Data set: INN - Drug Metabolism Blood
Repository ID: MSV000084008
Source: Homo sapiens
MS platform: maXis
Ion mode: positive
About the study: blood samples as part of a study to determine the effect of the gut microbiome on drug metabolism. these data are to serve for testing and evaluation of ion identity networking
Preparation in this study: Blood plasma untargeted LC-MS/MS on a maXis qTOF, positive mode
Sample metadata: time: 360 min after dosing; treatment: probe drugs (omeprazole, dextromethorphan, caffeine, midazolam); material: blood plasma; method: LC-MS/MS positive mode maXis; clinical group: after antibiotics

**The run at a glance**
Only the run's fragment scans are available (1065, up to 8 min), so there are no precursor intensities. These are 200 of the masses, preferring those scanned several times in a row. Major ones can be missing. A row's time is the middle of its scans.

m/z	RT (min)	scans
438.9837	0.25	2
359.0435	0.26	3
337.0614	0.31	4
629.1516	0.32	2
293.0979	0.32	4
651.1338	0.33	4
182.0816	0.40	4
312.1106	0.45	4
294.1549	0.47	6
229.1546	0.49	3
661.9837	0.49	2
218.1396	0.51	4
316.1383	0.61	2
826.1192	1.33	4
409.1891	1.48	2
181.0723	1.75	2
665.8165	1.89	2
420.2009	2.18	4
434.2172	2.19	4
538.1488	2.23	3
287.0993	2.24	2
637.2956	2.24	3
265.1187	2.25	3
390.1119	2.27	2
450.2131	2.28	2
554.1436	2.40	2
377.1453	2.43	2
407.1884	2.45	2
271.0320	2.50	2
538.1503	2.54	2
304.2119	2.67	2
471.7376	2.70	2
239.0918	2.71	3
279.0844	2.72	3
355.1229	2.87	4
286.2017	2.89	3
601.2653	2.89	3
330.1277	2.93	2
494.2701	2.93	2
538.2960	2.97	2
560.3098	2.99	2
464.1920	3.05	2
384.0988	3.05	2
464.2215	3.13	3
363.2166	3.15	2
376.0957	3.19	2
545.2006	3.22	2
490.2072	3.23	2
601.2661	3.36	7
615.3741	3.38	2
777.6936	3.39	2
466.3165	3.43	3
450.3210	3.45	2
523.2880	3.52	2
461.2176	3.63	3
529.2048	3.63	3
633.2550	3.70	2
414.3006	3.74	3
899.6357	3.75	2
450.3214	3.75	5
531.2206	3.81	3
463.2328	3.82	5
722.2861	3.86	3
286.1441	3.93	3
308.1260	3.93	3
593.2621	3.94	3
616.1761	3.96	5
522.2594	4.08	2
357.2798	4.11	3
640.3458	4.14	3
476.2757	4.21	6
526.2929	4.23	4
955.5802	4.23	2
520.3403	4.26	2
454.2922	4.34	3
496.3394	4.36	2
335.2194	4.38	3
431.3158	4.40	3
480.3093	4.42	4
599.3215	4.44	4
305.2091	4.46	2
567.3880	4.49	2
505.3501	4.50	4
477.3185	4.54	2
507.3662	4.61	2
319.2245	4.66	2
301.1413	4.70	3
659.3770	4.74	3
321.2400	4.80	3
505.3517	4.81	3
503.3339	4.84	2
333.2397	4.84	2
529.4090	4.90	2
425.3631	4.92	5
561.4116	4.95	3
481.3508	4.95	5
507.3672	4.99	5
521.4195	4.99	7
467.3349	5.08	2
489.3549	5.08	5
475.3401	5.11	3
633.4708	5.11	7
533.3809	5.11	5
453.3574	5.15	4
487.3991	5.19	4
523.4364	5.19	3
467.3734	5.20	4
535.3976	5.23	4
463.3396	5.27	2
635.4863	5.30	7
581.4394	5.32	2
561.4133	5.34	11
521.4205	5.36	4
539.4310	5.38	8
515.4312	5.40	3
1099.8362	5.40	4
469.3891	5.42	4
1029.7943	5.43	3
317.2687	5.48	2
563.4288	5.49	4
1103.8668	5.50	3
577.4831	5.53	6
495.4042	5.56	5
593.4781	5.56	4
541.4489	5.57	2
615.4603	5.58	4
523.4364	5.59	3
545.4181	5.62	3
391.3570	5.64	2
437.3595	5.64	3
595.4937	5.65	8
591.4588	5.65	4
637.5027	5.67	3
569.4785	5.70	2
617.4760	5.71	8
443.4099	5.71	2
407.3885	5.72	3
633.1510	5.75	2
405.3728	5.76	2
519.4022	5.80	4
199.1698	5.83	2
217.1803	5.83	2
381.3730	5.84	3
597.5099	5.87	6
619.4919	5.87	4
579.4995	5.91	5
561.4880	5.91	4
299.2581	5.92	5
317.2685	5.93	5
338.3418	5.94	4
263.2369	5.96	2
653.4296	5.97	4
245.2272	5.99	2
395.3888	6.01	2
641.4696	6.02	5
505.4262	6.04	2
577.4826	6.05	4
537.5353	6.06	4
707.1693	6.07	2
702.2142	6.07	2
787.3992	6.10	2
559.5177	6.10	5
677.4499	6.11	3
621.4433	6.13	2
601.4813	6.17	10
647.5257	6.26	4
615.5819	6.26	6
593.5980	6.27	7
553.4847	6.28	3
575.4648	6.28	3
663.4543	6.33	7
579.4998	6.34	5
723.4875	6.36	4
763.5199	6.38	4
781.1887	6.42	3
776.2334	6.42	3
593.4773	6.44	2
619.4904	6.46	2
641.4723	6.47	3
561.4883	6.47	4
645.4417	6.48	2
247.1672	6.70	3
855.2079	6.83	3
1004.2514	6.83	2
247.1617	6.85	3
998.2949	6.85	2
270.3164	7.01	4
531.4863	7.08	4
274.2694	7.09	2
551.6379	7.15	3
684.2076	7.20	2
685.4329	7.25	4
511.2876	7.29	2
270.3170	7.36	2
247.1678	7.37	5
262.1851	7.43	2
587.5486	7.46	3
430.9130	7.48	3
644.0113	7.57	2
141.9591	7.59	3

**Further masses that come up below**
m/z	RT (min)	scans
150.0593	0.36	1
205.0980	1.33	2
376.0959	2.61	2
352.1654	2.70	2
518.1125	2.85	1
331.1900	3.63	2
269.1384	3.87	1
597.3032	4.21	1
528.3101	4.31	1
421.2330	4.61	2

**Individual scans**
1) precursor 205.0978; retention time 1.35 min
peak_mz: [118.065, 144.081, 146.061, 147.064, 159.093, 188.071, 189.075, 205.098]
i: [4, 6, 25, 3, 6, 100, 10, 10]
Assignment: Putatively Tryptophan (C11H12N2O2, [M+H]+): NC(Cc1c[nH]c2ccccc12)C(=O)O The spectrum does not separate it from O=C(O)CNCc1c[nH]c2ccccc12. Class: Organoheterocyclic compounds / Indoles and derivatives.
Peak formulas, by exact mass: 118.065: C8H8N+ (C3H5NO2 lost); 144.081: C10H10N+ (CH3NO2 lost); 146.061: C9H8NO+ (C2H5NO lost); 159.093: C10H11N2+ (CH2O2 lost); 188.071: C11H10NO2+ (NH3 lost); 205.098: C11H13N2O2+ (precursor)

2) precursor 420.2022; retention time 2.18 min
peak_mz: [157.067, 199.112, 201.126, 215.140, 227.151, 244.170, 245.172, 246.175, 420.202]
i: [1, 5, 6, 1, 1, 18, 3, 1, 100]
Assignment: [M+H]+ of C22H29NO7; a weak lead is O=C(O)C1OC(Oc2ccc3c(c2)C24CCCCC2C(C3)NCC4)C(O)C(O)C1O or something close to it. Likely class: Morphinans.
Peak formulas, by exact mass: 199.112: C14H15O+; 201.126: C14H17O+; 244.170: C16H22NO+; 420.202: C22H30NO7+ (precursor)

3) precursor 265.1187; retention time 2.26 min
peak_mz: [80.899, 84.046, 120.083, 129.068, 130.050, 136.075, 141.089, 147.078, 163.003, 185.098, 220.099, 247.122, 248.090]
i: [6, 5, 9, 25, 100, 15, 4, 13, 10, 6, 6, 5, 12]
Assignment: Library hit: Phenylacetylglutamine; C13H16N2O4; [M+H]+; OC(=O)C(CCC(N)=O)NC(=O)Cc1ccccc1. Class: Organic acids and derivatives / Carboxylic acids and derivatives.
Peak formulas, by exact mass: 84.046: C4H6NO+; 129.068: C10H9+; 130.050: C5H8NO3+ (piece *C(CCC(N)=O)C(=O)O); 136.075: C8H10NO+ (piece *NC(=O)Cc1ccccc1); 147.078: C5H11N2O3+ (piece *NC(CCC(N)=O)C(=O)O); 248.090: C13H14NO4+ (NH3 lost)

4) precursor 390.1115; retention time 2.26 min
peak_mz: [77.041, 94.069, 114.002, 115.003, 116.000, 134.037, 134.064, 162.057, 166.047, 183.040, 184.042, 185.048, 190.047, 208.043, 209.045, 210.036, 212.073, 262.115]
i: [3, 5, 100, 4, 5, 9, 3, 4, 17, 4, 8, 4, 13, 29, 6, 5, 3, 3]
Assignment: Likely cefprozil, CC=CC1=C(C(=O)O)N2C(=O)C(NC(=O)C(N)c3ccc(O)cc3)C2SC1 or a close isomer (C18H19N3O5S, [M+H]+). Likely class: Lactams.
Peak formulas, by exact mass: 114.002: C4H4NOS+; 116.000: C3H2NO4+; 166.047: C3H8N3O5+; 184.042: C8H10NO2S+; 190.047: C5H8N3O5+; 208.043: C10H10NO2S+; 210.036: C13H8NS+

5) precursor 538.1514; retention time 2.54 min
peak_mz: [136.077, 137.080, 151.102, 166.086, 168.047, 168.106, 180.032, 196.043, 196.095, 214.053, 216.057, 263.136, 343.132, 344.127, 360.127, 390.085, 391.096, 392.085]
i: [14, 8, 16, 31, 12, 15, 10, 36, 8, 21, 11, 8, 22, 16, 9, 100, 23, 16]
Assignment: Likely COc1ccc2nc(S(=O)Cc3ncc(COC4OC(C(=O)O)C(O)C(O)C4O)c(OC)c3C)[nH]c2c1 or a close isomer (C23H27N3O10S, [M+H]+).
Peak formulas, by exact mass: 136.077: C8H10NO+; 137.080: C5H13O4+; 166.086: C9H12NO2+; 168.047: C8H10NOS+; 180.032: C5H10NO4S+; 196.095: C10H14NO3+; 214.053: C9H12NO3S+

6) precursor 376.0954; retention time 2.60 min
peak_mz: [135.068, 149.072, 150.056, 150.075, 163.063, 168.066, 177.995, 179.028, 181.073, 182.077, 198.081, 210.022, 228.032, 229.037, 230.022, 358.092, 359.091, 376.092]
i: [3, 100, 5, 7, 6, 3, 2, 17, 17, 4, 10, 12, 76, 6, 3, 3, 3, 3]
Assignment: C17H17N3O5S, [M+H]+, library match (level 2). SMILES COc1ccc2[nH]c(S(=O)Cc3ncc(C(=O)O)c(OC)c3C)nc2c1.
Peak formulas, by exact mass: 149.072: C8H9N2O+ (piece *c1nc2cc(OC)ccc2[nH]1); 150.056: C8H8NO2+; 168.066: C8H10NO3+ (piece *c1ncc(C(=O)O)c(OC)c1C); 179.028: C8H7N2OS+; 210.022: C9H8NO3S+; 228.032: C9H10NO4S+ (piece *S(=O)Cc1ncc(C(=O)O)c(OC)c1C); 376.092: C17H18N3O5S+ (precursor)

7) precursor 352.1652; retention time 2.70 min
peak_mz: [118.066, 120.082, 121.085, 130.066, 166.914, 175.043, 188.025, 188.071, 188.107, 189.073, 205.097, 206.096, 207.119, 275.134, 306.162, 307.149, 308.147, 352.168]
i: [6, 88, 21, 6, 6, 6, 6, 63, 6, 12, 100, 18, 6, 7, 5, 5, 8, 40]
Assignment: Formula C20H21N3O3, ion [M+H]+. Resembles H-phe-trp-oh (NC(Cc1ccccc1)C(=O)NC(Cc1c[nH]c2ccccc12)C(=O)O) but not peak for peak; possibly an isomer. Belongs to Organic acids and derivatives / Carboxylic acids and derivatives.
Peak formulas, by exact mass: 118.066: C8H8N+; 120.082: C8H10N+; 130.066: C9H8N+; 188.071: C11H10NO2+; 205.097: C11H13N2O2+; 206.096: C15H12N+; 306.162: C19H20N3O+ (CH2O2 lost); 352.168: C20H22N3O3+ (precursor)

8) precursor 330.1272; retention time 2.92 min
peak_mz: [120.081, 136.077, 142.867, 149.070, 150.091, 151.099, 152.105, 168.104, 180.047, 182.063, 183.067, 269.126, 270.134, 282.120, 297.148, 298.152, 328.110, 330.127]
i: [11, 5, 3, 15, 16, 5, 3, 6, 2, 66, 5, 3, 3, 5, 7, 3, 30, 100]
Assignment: Level 3: C17H19N3O2S | [M+H]+ | Ufiprazole or isomer | [nH]1c(SCc2ncc(C)c(OC)c2C)nc2ccc(OC)cc12.
Peak formulas, by exact mass: 120.081: C8H10N+; 136.077: C8H10NO+; 149.070: C8H9N2O+; 150.091: C9H12NO+; 182.063: C9H12NOS+; 330.127: C17H20N3O2S+ (precursor)

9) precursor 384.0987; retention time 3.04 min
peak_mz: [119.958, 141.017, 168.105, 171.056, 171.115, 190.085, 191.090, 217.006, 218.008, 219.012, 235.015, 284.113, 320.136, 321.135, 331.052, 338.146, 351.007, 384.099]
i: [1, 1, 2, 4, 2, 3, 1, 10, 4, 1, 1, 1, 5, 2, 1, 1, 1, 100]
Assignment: Tentatively Omeprazole sulfone, COc1ccc2nc(S(=O)(=O)Cc3ncc(C)c(OC)c3C)[nH]c2c1 (C17H19N3O4S, [M+Na]+). Likely class: Benzimidazoles. This ion alone may not settle the call.
Peak formulas, by exact mass: 320.136: C17H19N3NaO2+ (O2S lost); 384.099: C17H19N3NaO4S+ (precursor)

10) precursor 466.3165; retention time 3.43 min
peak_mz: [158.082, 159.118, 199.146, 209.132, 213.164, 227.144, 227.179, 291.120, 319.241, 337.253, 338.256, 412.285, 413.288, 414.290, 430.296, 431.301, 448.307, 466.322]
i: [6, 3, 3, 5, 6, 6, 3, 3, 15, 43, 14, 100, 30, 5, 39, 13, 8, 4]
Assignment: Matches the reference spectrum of glycocholic acid. Formula C26H43NO6, ion [M+H]+, structure C12CCC(C(C)CCC(=O)NCC(=O)O)C1(C)C(O)CC1C2C(O)CC2CC(O)CCC21C. Compound class: Lipids and lipid-like molecules / Steroids and steroid derivatives.
Peak formulas, by exact mass: 158.082: C7H12NO3+ (piece *C(C)CCC(=O)NCC(=O)O); 159.118: C12H15+; 199.146: C15H19+; 209.132: C16H17+; 213.164: C16H21+; 227.144: C16H19O+; 227.179: C17H23+; 319.241: C24H31+; 337.253: C24H33O+; 412.285: C26H38NO3+ (3 H2O lost); 430.296: C26H40NO4+ (2 H2O lost); 448.307: C26H42NO5+ (H2O lost)

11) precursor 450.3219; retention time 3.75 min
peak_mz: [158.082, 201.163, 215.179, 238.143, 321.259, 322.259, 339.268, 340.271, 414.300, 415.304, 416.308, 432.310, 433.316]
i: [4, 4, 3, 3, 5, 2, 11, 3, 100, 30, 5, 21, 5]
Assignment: [M+H]+, C26H43NO5, CC(CCC(=O)NCC(=O)O)C1CCC2C3C(O)CC4CC(O)CCC4(C)C3CCC12C, Glycoursodeoxycholic acid [level 2] The isomer Glycohyodeoxycholic acid (CC(CCC(=O)NCC(=O)O)C1CCC2C3CC(O)C4CC(O)CCC4(C)C3CCC12C) fits about as well.
Peak formulas, by exact mass: 158.082: C7H12NO3+; 201.163: C15H21+; 215.179: C16H23+; 238.143: C13H20NO3+; 321.259: C24H33+; 339.268: C24H35O+; 414.300: C26H40NO3+ (2 H2O lost); 432.310: C26H42NO4+ (H2O lost)

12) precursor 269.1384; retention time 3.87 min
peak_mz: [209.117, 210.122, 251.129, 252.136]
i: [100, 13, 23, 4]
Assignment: Tentatively CCCCCc1oc(CCC(=O)O)c(C(=O)O)c1C (C14H20O5, [M+H]+).
Peak formulas, by exact mass: 209.117: C12H17O3+ (C2H4O2 lost); 251.129: C14H19O4+ (H2O lost)
Possible structures for C14H20O5 [M+H]+ (probability): CCCCCc1oc(CCC(=O)O)c(C(=O)O)c1C 0.63; something else 0.37

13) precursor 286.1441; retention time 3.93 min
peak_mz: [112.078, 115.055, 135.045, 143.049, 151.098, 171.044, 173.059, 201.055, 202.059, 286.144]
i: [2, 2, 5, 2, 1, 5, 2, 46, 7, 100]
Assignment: Piperine, C17H19NO3, [M+H]+, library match (level 2). SMILES C(C=CC(=O)N1CCCCC1)=Cc1ccc2c(c1)OCO2. Belongs to Alkaloids and derivatives.
Peak formulas, by exact mass: 115.055: C9H7+; 135.045: C8H7O2+; 143.049: C10H7O+; 171.044: C11H7O2+; 173.059: C11H9O2+ (piece *C=CC=Cc1ccc2c(c1)OCO2); 201.055: C12H9O3+ (piece *C(=O)C=CC=Cc1ccc2c(c1)OCO2); 286.144: C17H20NO3+ (precursor)

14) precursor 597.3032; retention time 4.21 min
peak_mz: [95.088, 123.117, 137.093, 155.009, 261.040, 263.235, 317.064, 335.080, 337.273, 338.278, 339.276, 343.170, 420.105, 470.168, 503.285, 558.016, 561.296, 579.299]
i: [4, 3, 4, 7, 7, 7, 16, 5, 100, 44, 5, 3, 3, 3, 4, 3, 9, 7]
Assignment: Tentatively the lipid LPI 18:2 (C27H49O12P, [M+H]+).
Peak formulas, by exact mass: 155.009: C3H8O5P+; 263.235: C18H31O+; 337.273: C21H37O3+; 579.299: C27H48O11P+ (H2O lost)

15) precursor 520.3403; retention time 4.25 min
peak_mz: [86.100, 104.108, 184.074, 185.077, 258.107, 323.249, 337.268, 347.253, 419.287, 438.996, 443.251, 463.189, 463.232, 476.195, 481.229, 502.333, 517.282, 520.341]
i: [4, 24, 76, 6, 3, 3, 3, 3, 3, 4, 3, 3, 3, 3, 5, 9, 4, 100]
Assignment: Fragments are those of a lysophosphatidylcholine. Mass fits LPC 18:2, C26H50NO7P, as [M+H]+.
Peak formulas, by exact mass: 104.108: C5H14NO+; 443.251: C23H40O6P+; 502.333: C26H49NO6P+ (H2O lost); 520.341: C26H51NO7P+ (precursor)

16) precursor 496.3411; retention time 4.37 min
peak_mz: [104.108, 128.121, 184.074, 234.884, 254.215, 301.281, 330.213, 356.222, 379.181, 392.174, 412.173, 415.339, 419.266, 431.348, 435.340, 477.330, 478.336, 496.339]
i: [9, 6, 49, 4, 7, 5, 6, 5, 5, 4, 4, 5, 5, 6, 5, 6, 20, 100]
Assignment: LPC 16:0, C24H50NO7P, [M+H]+; lysophosphatidylcholine by its class-specific fragments.
Peak formulas, by exact mass: 104.108: C5H14NO+; 356.222: C15H35NO6P+; 496.339: C24H51NO7P+ (precursor)

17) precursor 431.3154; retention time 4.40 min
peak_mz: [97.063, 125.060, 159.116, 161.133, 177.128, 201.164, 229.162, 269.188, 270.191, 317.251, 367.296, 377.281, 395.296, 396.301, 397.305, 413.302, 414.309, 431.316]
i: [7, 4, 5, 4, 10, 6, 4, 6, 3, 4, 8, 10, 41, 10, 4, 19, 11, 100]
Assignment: [M+H]+ of C27H42O4; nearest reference CC(CCCC(C)C1CCC2C3C(O)CC4=CC(=O)CCC4(C)C3CCC12C)C(=O)O, or a close isomer. (Steroids and steroid derivatives).
Peak formulas, by exact mass: 97.063: C6H9O+; 125.060: C7H9O2+; 159.116: C12H15+; 177.128: C12H17O+; 201.164: C15H21+; 269.188: C19H25O+; 317.251: C21H33O2+; 367.296: C26H39O+ (CH2O2 + H2O lost); 377.281: C27H37O+ (3 H2O lost); 395.296: C27H39O2+ (2 H2O lost); 413.302: C27H41O3+ (H2O lost); 431.316: C27H43O4+ (precursor)

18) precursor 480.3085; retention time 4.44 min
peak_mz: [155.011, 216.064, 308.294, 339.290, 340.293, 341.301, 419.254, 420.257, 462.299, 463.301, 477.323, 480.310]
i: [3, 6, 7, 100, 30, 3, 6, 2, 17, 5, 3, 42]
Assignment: lysophosphatidylethanolamine; LPE 18:1; C23H46NO7P; [M+H]+.
Peak formulas, by exact mass: 308.294: C20H38NO+; 339.290: C21H39O3+; 419.254: C21H40O6P+ (C2H7NO lost); 462.299: C23H45NO6P+ (H2O lost); 480.310: C23H47NO7P+ (precursor)

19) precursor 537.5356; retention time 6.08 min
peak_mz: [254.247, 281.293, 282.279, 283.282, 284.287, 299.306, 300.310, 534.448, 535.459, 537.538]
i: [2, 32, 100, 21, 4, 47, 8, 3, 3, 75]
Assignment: [M+H]+ of C34H68N2O2; a weak lead is N-[2-(hexadecanoylamino)ethyl]hexadecanamide, CCCCCCCCCCCCCCCC(=O)NCCNC(=O)CCCCCCCCCCCCCCC or something close to it.
Peak formulas, by exact mass: 281.293: C18H37N2+; 282.279: C18H36NO+; 299.306: C18H39N2O+; 537.538: C34H69N2O2+ (precursor)

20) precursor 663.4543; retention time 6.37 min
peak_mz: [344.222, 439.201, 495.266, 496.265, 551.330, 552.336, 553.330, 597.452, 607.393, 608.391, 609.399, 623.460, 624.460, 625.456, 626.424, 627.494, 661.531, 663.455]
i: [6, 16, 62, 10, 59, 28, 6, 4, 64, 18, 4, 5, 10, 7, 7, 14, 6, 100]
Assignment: Level 3: C42H63O4P | [M+H]+ | Tris(2,4-di-tert-butylphenyl)phosphate or isomer | CC(C)(C)c1ccc(OP(=O)(Oc2ccc(C(C)(C)C)cc2C(C)(C)C)Oc2ccc(C(C)(C)C)cc2C(C)(C)C)c(C(C)(C)C)c1. (Organic phosphoric acids and derivatives).
Peak formulas, by exact mass: 439.201: C26H32O4P+; 495.266: C30H40O4P+; 551.330: C34H48O4P+; 607.393: C38H56O4P+ (C4H8 lost); 663.455: C42H64O4P+ (precursor)

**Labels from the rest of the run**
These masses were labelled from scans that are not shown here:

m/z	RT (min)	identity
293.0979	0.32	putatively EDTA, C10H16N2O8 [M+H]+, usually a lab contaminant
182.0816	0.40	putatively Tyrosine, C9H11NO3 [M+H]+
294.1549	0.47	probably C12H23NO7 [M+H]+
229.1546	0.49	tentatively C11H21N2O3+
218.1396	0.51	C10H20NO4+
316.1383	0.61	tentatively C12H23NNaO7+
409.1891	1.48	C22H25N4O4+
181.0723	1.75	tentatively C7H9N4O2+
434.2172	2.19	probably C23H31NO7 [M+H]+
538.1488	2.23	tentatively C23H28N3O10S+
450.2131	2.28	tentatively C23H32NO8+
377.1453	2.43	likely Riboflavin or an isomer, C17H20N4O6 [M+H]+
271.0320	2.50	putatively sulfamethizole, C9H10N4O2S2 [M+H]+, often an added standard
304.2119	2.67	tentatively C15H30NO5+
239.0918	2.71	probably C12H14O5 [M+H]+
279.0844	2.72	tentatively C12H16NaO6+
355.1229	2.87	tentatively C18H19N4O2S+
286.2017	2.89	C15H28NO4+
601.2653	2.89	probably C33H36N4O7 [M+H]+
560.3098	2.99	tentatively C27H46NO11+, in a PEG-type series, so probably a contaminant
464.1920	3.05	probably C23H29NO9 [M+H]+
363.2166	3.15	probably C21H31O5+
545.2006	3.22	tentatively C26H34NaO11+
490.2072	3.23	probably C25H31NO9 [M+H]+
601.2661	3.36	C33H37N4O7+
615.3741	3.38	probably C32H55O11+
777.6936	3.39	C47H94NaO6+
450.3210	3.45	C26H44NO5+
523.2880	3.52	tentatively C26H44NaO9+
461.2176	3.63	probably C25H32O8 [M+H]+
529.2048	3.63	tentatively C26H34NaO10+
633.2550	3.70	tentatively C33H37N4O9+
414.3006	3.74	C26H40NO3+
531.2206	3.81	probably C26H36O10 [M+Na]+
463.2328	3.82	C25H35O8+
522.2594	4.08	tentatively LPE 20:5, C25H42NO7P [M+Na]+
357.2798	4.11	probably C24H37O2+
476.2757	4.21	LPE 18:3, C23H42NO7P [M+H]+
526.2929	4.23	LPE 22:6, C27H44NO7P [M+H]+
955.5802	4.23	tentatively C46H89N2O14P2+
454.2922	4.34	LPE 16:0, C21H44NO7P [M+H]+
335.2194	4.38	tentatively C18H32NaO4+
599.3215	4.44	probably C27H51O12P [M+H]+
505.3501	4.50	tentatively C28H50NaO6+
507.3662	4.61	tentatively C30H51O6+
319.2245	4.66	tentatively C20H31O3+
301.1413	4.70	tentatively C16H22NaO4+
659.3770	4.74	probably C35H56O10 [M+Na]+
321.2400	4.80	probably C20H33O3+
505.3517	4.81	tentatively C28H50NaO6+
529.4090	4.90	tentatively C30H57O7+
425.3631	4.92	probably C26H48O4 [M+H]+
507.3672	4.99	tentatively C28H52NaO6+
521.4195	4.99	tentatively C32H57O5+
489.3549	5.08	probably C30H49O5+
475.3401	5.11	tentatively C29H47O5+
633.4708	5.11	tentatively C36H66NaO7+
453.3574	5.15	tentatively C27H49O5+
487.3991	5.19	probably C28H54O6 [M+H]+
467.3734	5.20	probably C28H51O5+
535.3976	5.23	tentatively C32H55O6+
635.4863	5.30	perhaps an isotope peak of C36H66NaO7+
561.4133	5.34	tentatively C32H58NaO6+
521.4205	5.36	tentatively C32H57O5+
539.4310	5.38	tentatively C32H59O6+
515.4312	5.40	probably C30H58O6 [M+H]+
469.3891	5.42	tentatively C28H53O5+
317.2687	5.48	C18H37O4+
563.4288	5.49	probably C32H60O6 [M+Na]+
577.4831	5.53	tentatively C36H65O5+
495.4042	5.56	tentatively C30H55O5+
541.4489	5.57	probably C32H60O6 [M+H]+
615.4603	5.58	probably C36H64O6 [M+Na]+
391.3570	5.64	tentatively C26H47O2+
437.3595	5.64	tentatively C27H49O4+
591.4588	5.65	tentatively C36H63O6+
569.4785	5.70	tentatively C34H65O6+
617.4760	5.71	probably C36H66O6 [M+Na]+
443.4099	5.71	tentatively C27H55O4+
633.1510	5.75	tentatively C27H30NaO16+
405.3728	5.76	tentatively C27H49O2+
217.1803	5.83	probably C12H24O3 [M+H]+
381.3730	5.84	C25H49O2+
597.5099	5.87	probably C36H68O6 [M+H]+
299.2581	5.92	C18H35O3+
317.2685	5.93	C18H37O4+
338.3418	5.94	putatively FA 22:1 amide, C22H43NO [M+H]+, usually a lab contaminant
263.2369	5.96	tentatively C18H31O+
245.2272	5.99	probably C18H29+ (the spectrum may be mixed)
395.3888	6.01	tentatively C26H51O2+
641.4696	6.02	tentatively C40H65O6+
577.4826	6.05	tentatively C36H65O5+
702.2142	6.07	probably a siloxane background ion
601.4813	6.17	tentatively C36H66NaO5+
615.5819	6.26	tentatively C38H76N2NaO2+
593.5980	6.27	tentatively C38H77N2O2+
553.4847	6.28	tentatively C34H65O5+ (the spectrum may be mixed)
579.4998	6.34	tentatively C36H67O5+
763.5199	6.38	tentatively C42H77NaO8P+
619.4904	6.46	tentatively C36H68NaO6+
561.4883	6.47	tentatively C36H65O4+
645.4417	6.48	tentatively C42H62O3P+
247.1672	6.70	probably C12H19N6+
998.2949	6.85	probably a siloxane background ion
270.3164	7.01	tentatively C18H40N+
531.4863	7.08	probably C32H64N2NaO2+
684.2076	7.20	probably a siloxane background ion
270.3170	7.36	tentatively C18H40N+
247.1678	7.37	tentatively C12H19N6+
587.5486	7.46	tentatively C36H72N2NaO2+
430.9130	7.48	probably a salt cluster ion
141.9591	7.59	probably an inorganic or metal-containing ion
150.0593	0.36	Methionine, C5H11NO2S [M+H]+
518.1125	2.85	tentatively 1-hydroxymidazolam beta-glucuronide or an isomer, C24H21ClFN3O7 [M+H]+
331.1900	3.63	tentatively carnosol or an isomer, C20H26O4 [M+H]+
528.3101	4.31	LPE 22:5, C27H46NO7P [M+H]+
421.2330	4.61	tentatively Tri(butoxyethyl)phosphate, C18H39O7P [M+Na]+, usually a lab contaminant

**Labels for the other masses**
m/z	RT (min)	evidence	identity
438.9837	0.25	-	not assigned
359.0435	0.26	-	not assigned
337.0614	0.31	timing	probably [M+2Na-H]+ of the molecule that gives 293.0979 (putatively EDTA), usually a lab contaminant
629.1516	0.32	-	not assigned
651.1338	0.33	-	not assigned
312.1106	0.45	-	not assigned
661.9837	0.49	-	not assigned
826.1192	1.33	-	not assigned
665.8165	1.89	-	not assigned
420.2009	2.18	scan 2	tentatively O=C(O)C1OC(Oc2ccc3c(c2)C24CCCCC2C(C3)NCC4)C(O)C(O)C1O or an isomer, C22H29NO7 [M+H]+
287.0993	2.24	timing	probably [M+Na]+ of the molecule that gives 265.1187 (putatively Phenylacetylglutamine)
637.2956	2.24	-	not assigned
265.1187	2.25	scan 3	putatively Phenylacetylglutamine, C13H16N2O4 [M+H]+
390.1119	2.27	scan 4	likely cefprozil or an isomer, C18H19N3O5S [M+H]+
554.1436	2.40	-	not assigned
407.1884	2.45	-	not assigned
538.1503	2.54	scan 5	likely COc1ccc2nc(S(=O)Cc3ncc(COC4OC(C(=O)O)C(O)C(O)C4O)c(OC)c3C)[nH]c2c1 or an isomer, C23H27N3O10S [M+H]+
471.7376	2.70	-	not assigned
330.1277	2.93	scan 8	tentatively Ufiprazole or an isomer, C17H19N3O2S [M+H]+
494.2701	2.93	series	probably an ethoxylated polymer, in a series with steps of C2H4O
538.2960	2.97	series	probably an ethoxylated polymer, in a series with steps of C2H4O
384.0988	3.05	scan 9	tentatively Omeprazole sulfone, C17H19N3O4S [M+Na]+
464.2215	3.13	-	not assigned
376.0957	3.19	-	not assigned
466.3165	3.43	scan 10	putatively glycocholic acid, C26H43NO6 [M+H]+
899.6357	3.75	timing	probably [2M+H]+ of the molecule that gives 450.3214 (putatively Glycoursodeoxycholic acid or an isomer)
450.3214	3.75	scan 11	putatively Glycoursodeoxycholic acid or an isomer, C26H43NO5 [M+H]+
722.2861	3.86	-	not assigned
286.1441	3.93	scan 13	putatively Piperine, C17H19NO3 [M+H]+
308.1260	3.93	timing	probably [M+Na]+ of the molecule that gives 286.1441 (putatively Piperine)
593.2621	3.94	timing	probably [2M+Na]+ of the molecule that gives 286.1441 (putatively Piperine)
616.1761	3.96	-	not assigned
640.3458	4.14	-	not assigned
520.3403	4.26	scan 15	LPC 18:2, C26H50NO7P [M+H]+
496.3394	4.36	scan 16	LPC 16:0, C24H50NO7P [M+H]+
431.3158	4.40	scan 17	tentatively CC(CCCC(C)C1CCC2C3C(O)CC4=CC(=O)CCC4(C)C3CCC12C)C(=O)O or an isomer, C27H42O4 [M+H]+
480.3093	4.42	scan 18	LPE 18:1, C23H46NO7P [M+H]+
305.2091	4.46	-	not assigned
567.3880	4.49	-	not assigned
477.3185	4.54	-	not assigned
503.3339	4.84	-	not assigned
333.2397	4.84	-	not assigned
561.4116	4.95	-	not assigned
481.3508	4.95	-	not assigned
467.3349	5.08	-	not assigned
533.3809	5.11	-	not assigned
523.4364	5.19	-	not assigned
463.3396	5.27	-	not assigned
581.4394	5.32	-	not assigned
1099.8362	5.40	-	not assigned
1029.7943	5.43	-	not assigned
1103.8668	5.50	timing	probably [2M+Na]+ of the molecule that gives 541.4489 (C32H60O6)
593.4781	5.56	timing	probably [M+H]+ of the molecule that gives 615.4603 (C36H64O6)
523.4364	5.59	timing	probably [M+H-H2O]+ of the molecule that gives 541.4489 (C32H60O6)
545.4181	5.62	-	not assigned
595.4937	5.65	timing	probably [M+H]+ of the molecule that gives 617.4760 (C36H66O6)
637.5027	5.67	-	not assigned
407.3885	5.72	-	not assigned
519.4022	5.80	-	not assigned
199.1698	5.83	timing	probably [M+H-H2O]+ of the molecule that gives 217.1803 (C12H24O3)
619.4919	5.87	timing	probably [M+Na]+ of the molecule that gives 597.5099 (C36H68O6)
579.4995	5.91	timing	probably [M+H-H2O]+ of the molecule that gives 597.5099 (C36H68O6)
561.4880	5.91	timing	probably [M+H-2H2O]+ of the molecule that gives 597.5099 (C36H68O6)
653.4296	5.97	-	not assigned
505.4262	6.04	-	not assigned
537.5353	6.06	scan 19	tentatively N-[2-(hexadecanoylamino)ethyl]hexadecanamide or an isomer, C34H68N2O2 [M+H]+, usually a lab contaminant
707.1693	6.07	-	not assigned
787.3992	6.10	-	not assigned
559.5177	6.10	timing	probably [M+Na]+ of the molecule that gives 537.5353 (tentatively N-[2-(hexadecanoylamino)ethyl]hexadecanamide or an isomer), usually a lab contaminant
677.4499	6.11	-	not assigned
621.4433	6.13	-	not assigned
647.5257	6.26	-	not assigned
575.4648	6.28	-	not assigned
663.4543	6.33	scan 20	tentatively Tris(2,4-di-tert-butylphenyl)phosphate or an isomer, C42H63O4P [M+H]+, usually a lab contaminant
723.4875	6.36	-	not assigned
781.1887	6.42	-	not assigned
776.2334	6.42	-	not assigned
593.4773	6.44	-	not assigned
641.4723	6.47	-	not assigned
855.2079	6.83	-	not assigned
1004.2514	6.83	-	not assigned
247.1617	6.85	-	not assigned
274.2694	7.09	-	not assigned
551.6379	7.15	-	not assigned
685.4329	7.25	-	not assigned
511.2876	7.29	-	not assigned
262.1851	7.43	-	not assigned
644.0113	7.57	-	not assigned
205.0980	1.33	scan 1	putatively Tryptophan or an isomer, C11H12N2O2 [M+H]+
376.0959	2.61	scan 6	putatively COc1ccc2[nH]c(S(=O)Cc3ncc(C(=O)O)c(OC)c3C)nc2c1, C17H17N3O5S [M+H]+
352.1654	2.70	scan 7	tentatively H-phe-trp-oh or an isomer, C20H21N3O3 [M+H]+
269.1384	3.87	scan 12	tentatively CCCCCc1oc(CCC(=O)O)c(C(=O)O)c1C, C14H20O5 [M+H]+
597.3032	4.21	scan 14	tentatively LPI 18:2, C27H49O12P [M+H]+

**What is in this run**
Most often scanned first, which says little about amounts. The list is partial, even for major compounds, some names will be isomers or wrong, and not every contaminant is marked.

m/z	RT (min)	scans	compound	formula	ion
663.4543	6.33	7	tentatively Tris(2,4-di-tert-butylphenyl)phosphate or an isomer, usually a lab contaminant	C42H63O4P	[M+H]+
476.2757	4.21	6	LPE 18:3	C23H42NO7P	[M+H]+
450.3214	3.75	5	putatively Glycoursodeoxycholic acid or an isomer	C26H43NO5	[M+H]+
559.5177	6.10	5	tentatively N-[2-(hexadecanoylamino)ethyl]hexadecanamide or an isomer, usually a lab contaminant	C34H68N2O2	probably [M+Na]+
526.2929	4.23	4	LPE 22:6	C27H44NO7P	[M+H]+
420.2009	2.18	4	tentatively O=C(O)C1OC(Oc2ccc3c(c2)C24CCCCC2C(C3)NCC4)C(O)C(O)C1O or an isomer	C22H29NO7	[M+H]+
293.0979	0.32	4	putatively EDTA, usually a lab contaminant	C10H16N2O8	[M+H]+
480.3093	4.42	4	LPE 18:1	C23H46NO7P	[M+H]+
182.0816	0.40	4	putatively Tyrosine	C9H11NO3	[M+H]+
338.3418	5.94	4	putatively FA 22:1 amide, usually a lab contaminant	C22H43NO	[M+H]+
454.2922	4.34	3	LPE 16:0	C21H44NO7P	[M+H]+
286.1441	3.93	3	putatively Piperine	C17H19NO3	[M+H]+
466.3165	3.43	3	putatively glycocholic acid	C26H43NO6	[M+H]+
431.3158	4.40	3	tentatively CC(CCCC(C)C1CCC2C3C(O)CC4=CC(=O)CCC4(C)C3CCC12C)C(=O)O or an isomer	C27H42O4	[M+H]+
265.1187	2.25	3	putatively Phenylacetylglutamine	C13H16N2O4	[M+H]+
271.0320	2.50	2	putatively sulfamethizole, often an added standard	C9H10N4O2S2	[M+H]+
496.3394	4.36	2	LPC 16:0	C24H50NO7P	[M+H]+
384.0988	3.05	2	tentatively Omeprazole sulfone	C17H19N3O4S	[M+Na]+
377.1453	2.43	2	likely Riboflavin or an isomer	C17H20N4O6	[M+H]+
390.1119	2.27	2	likely cefprozil or an isomer	C18H19N3O5S	[M+H]+
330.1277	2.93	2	tentatively Ufiprazole or an isomer	C17H19N3O2S	[M+H]+
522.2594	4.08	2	tentatively LPE 20:5	C25H42NO7P	[M+Na]+
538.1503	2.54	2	likely COc1ccc2nc(S(=O)Cc3ncc(COC4OC(C(=O)O)C(O)C(O)C4O)c(OC)c3C)[nH]c2c1 or an isomer	C23H27N3O10S	[M+H]+
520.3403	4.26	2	LPC 18:2	C26H50NO7P	[M+H]+
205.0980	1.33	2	putatively Tryptophan or an isomer	C11H12N2O2	[M+H]+
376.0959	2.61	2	putatively COc1ccc2[nH]c(S(=O)Cc3ncc(C(=O)O)c(OC)c3C)nc2c1	C17H17N3O5S	[M+H]+
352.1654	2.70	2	tentatively H-phe-trp-oh or an isomer	C20H21N3O3	[M+H]+
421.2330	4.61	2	tentatively Tri(butoxyethyl)phosphate, usually a lab contaminant	C18H39O7P	[M+Na]+
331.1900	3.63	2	tentatively carnosol or an isomer	C20H26O4	[M+H]+
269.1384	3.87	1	tentatively CCCCCc1oc(CCC(=O)O)c(C(=O)O)c1C	C14H20O5	[M+H]+
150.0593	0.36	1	Methionine	C5H11NO2S	[M+H]+
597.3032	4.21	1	tentatively LPI 18:2	C27H49O12P	[M+H]+
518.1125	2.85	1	tentatively 1-hydroxymidazolam beta-glucuronide or an isomer	C24H21ClFN3O7	[M+H]+
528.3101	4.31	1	LPE 22:5	C27H46NO7P	[M+H]+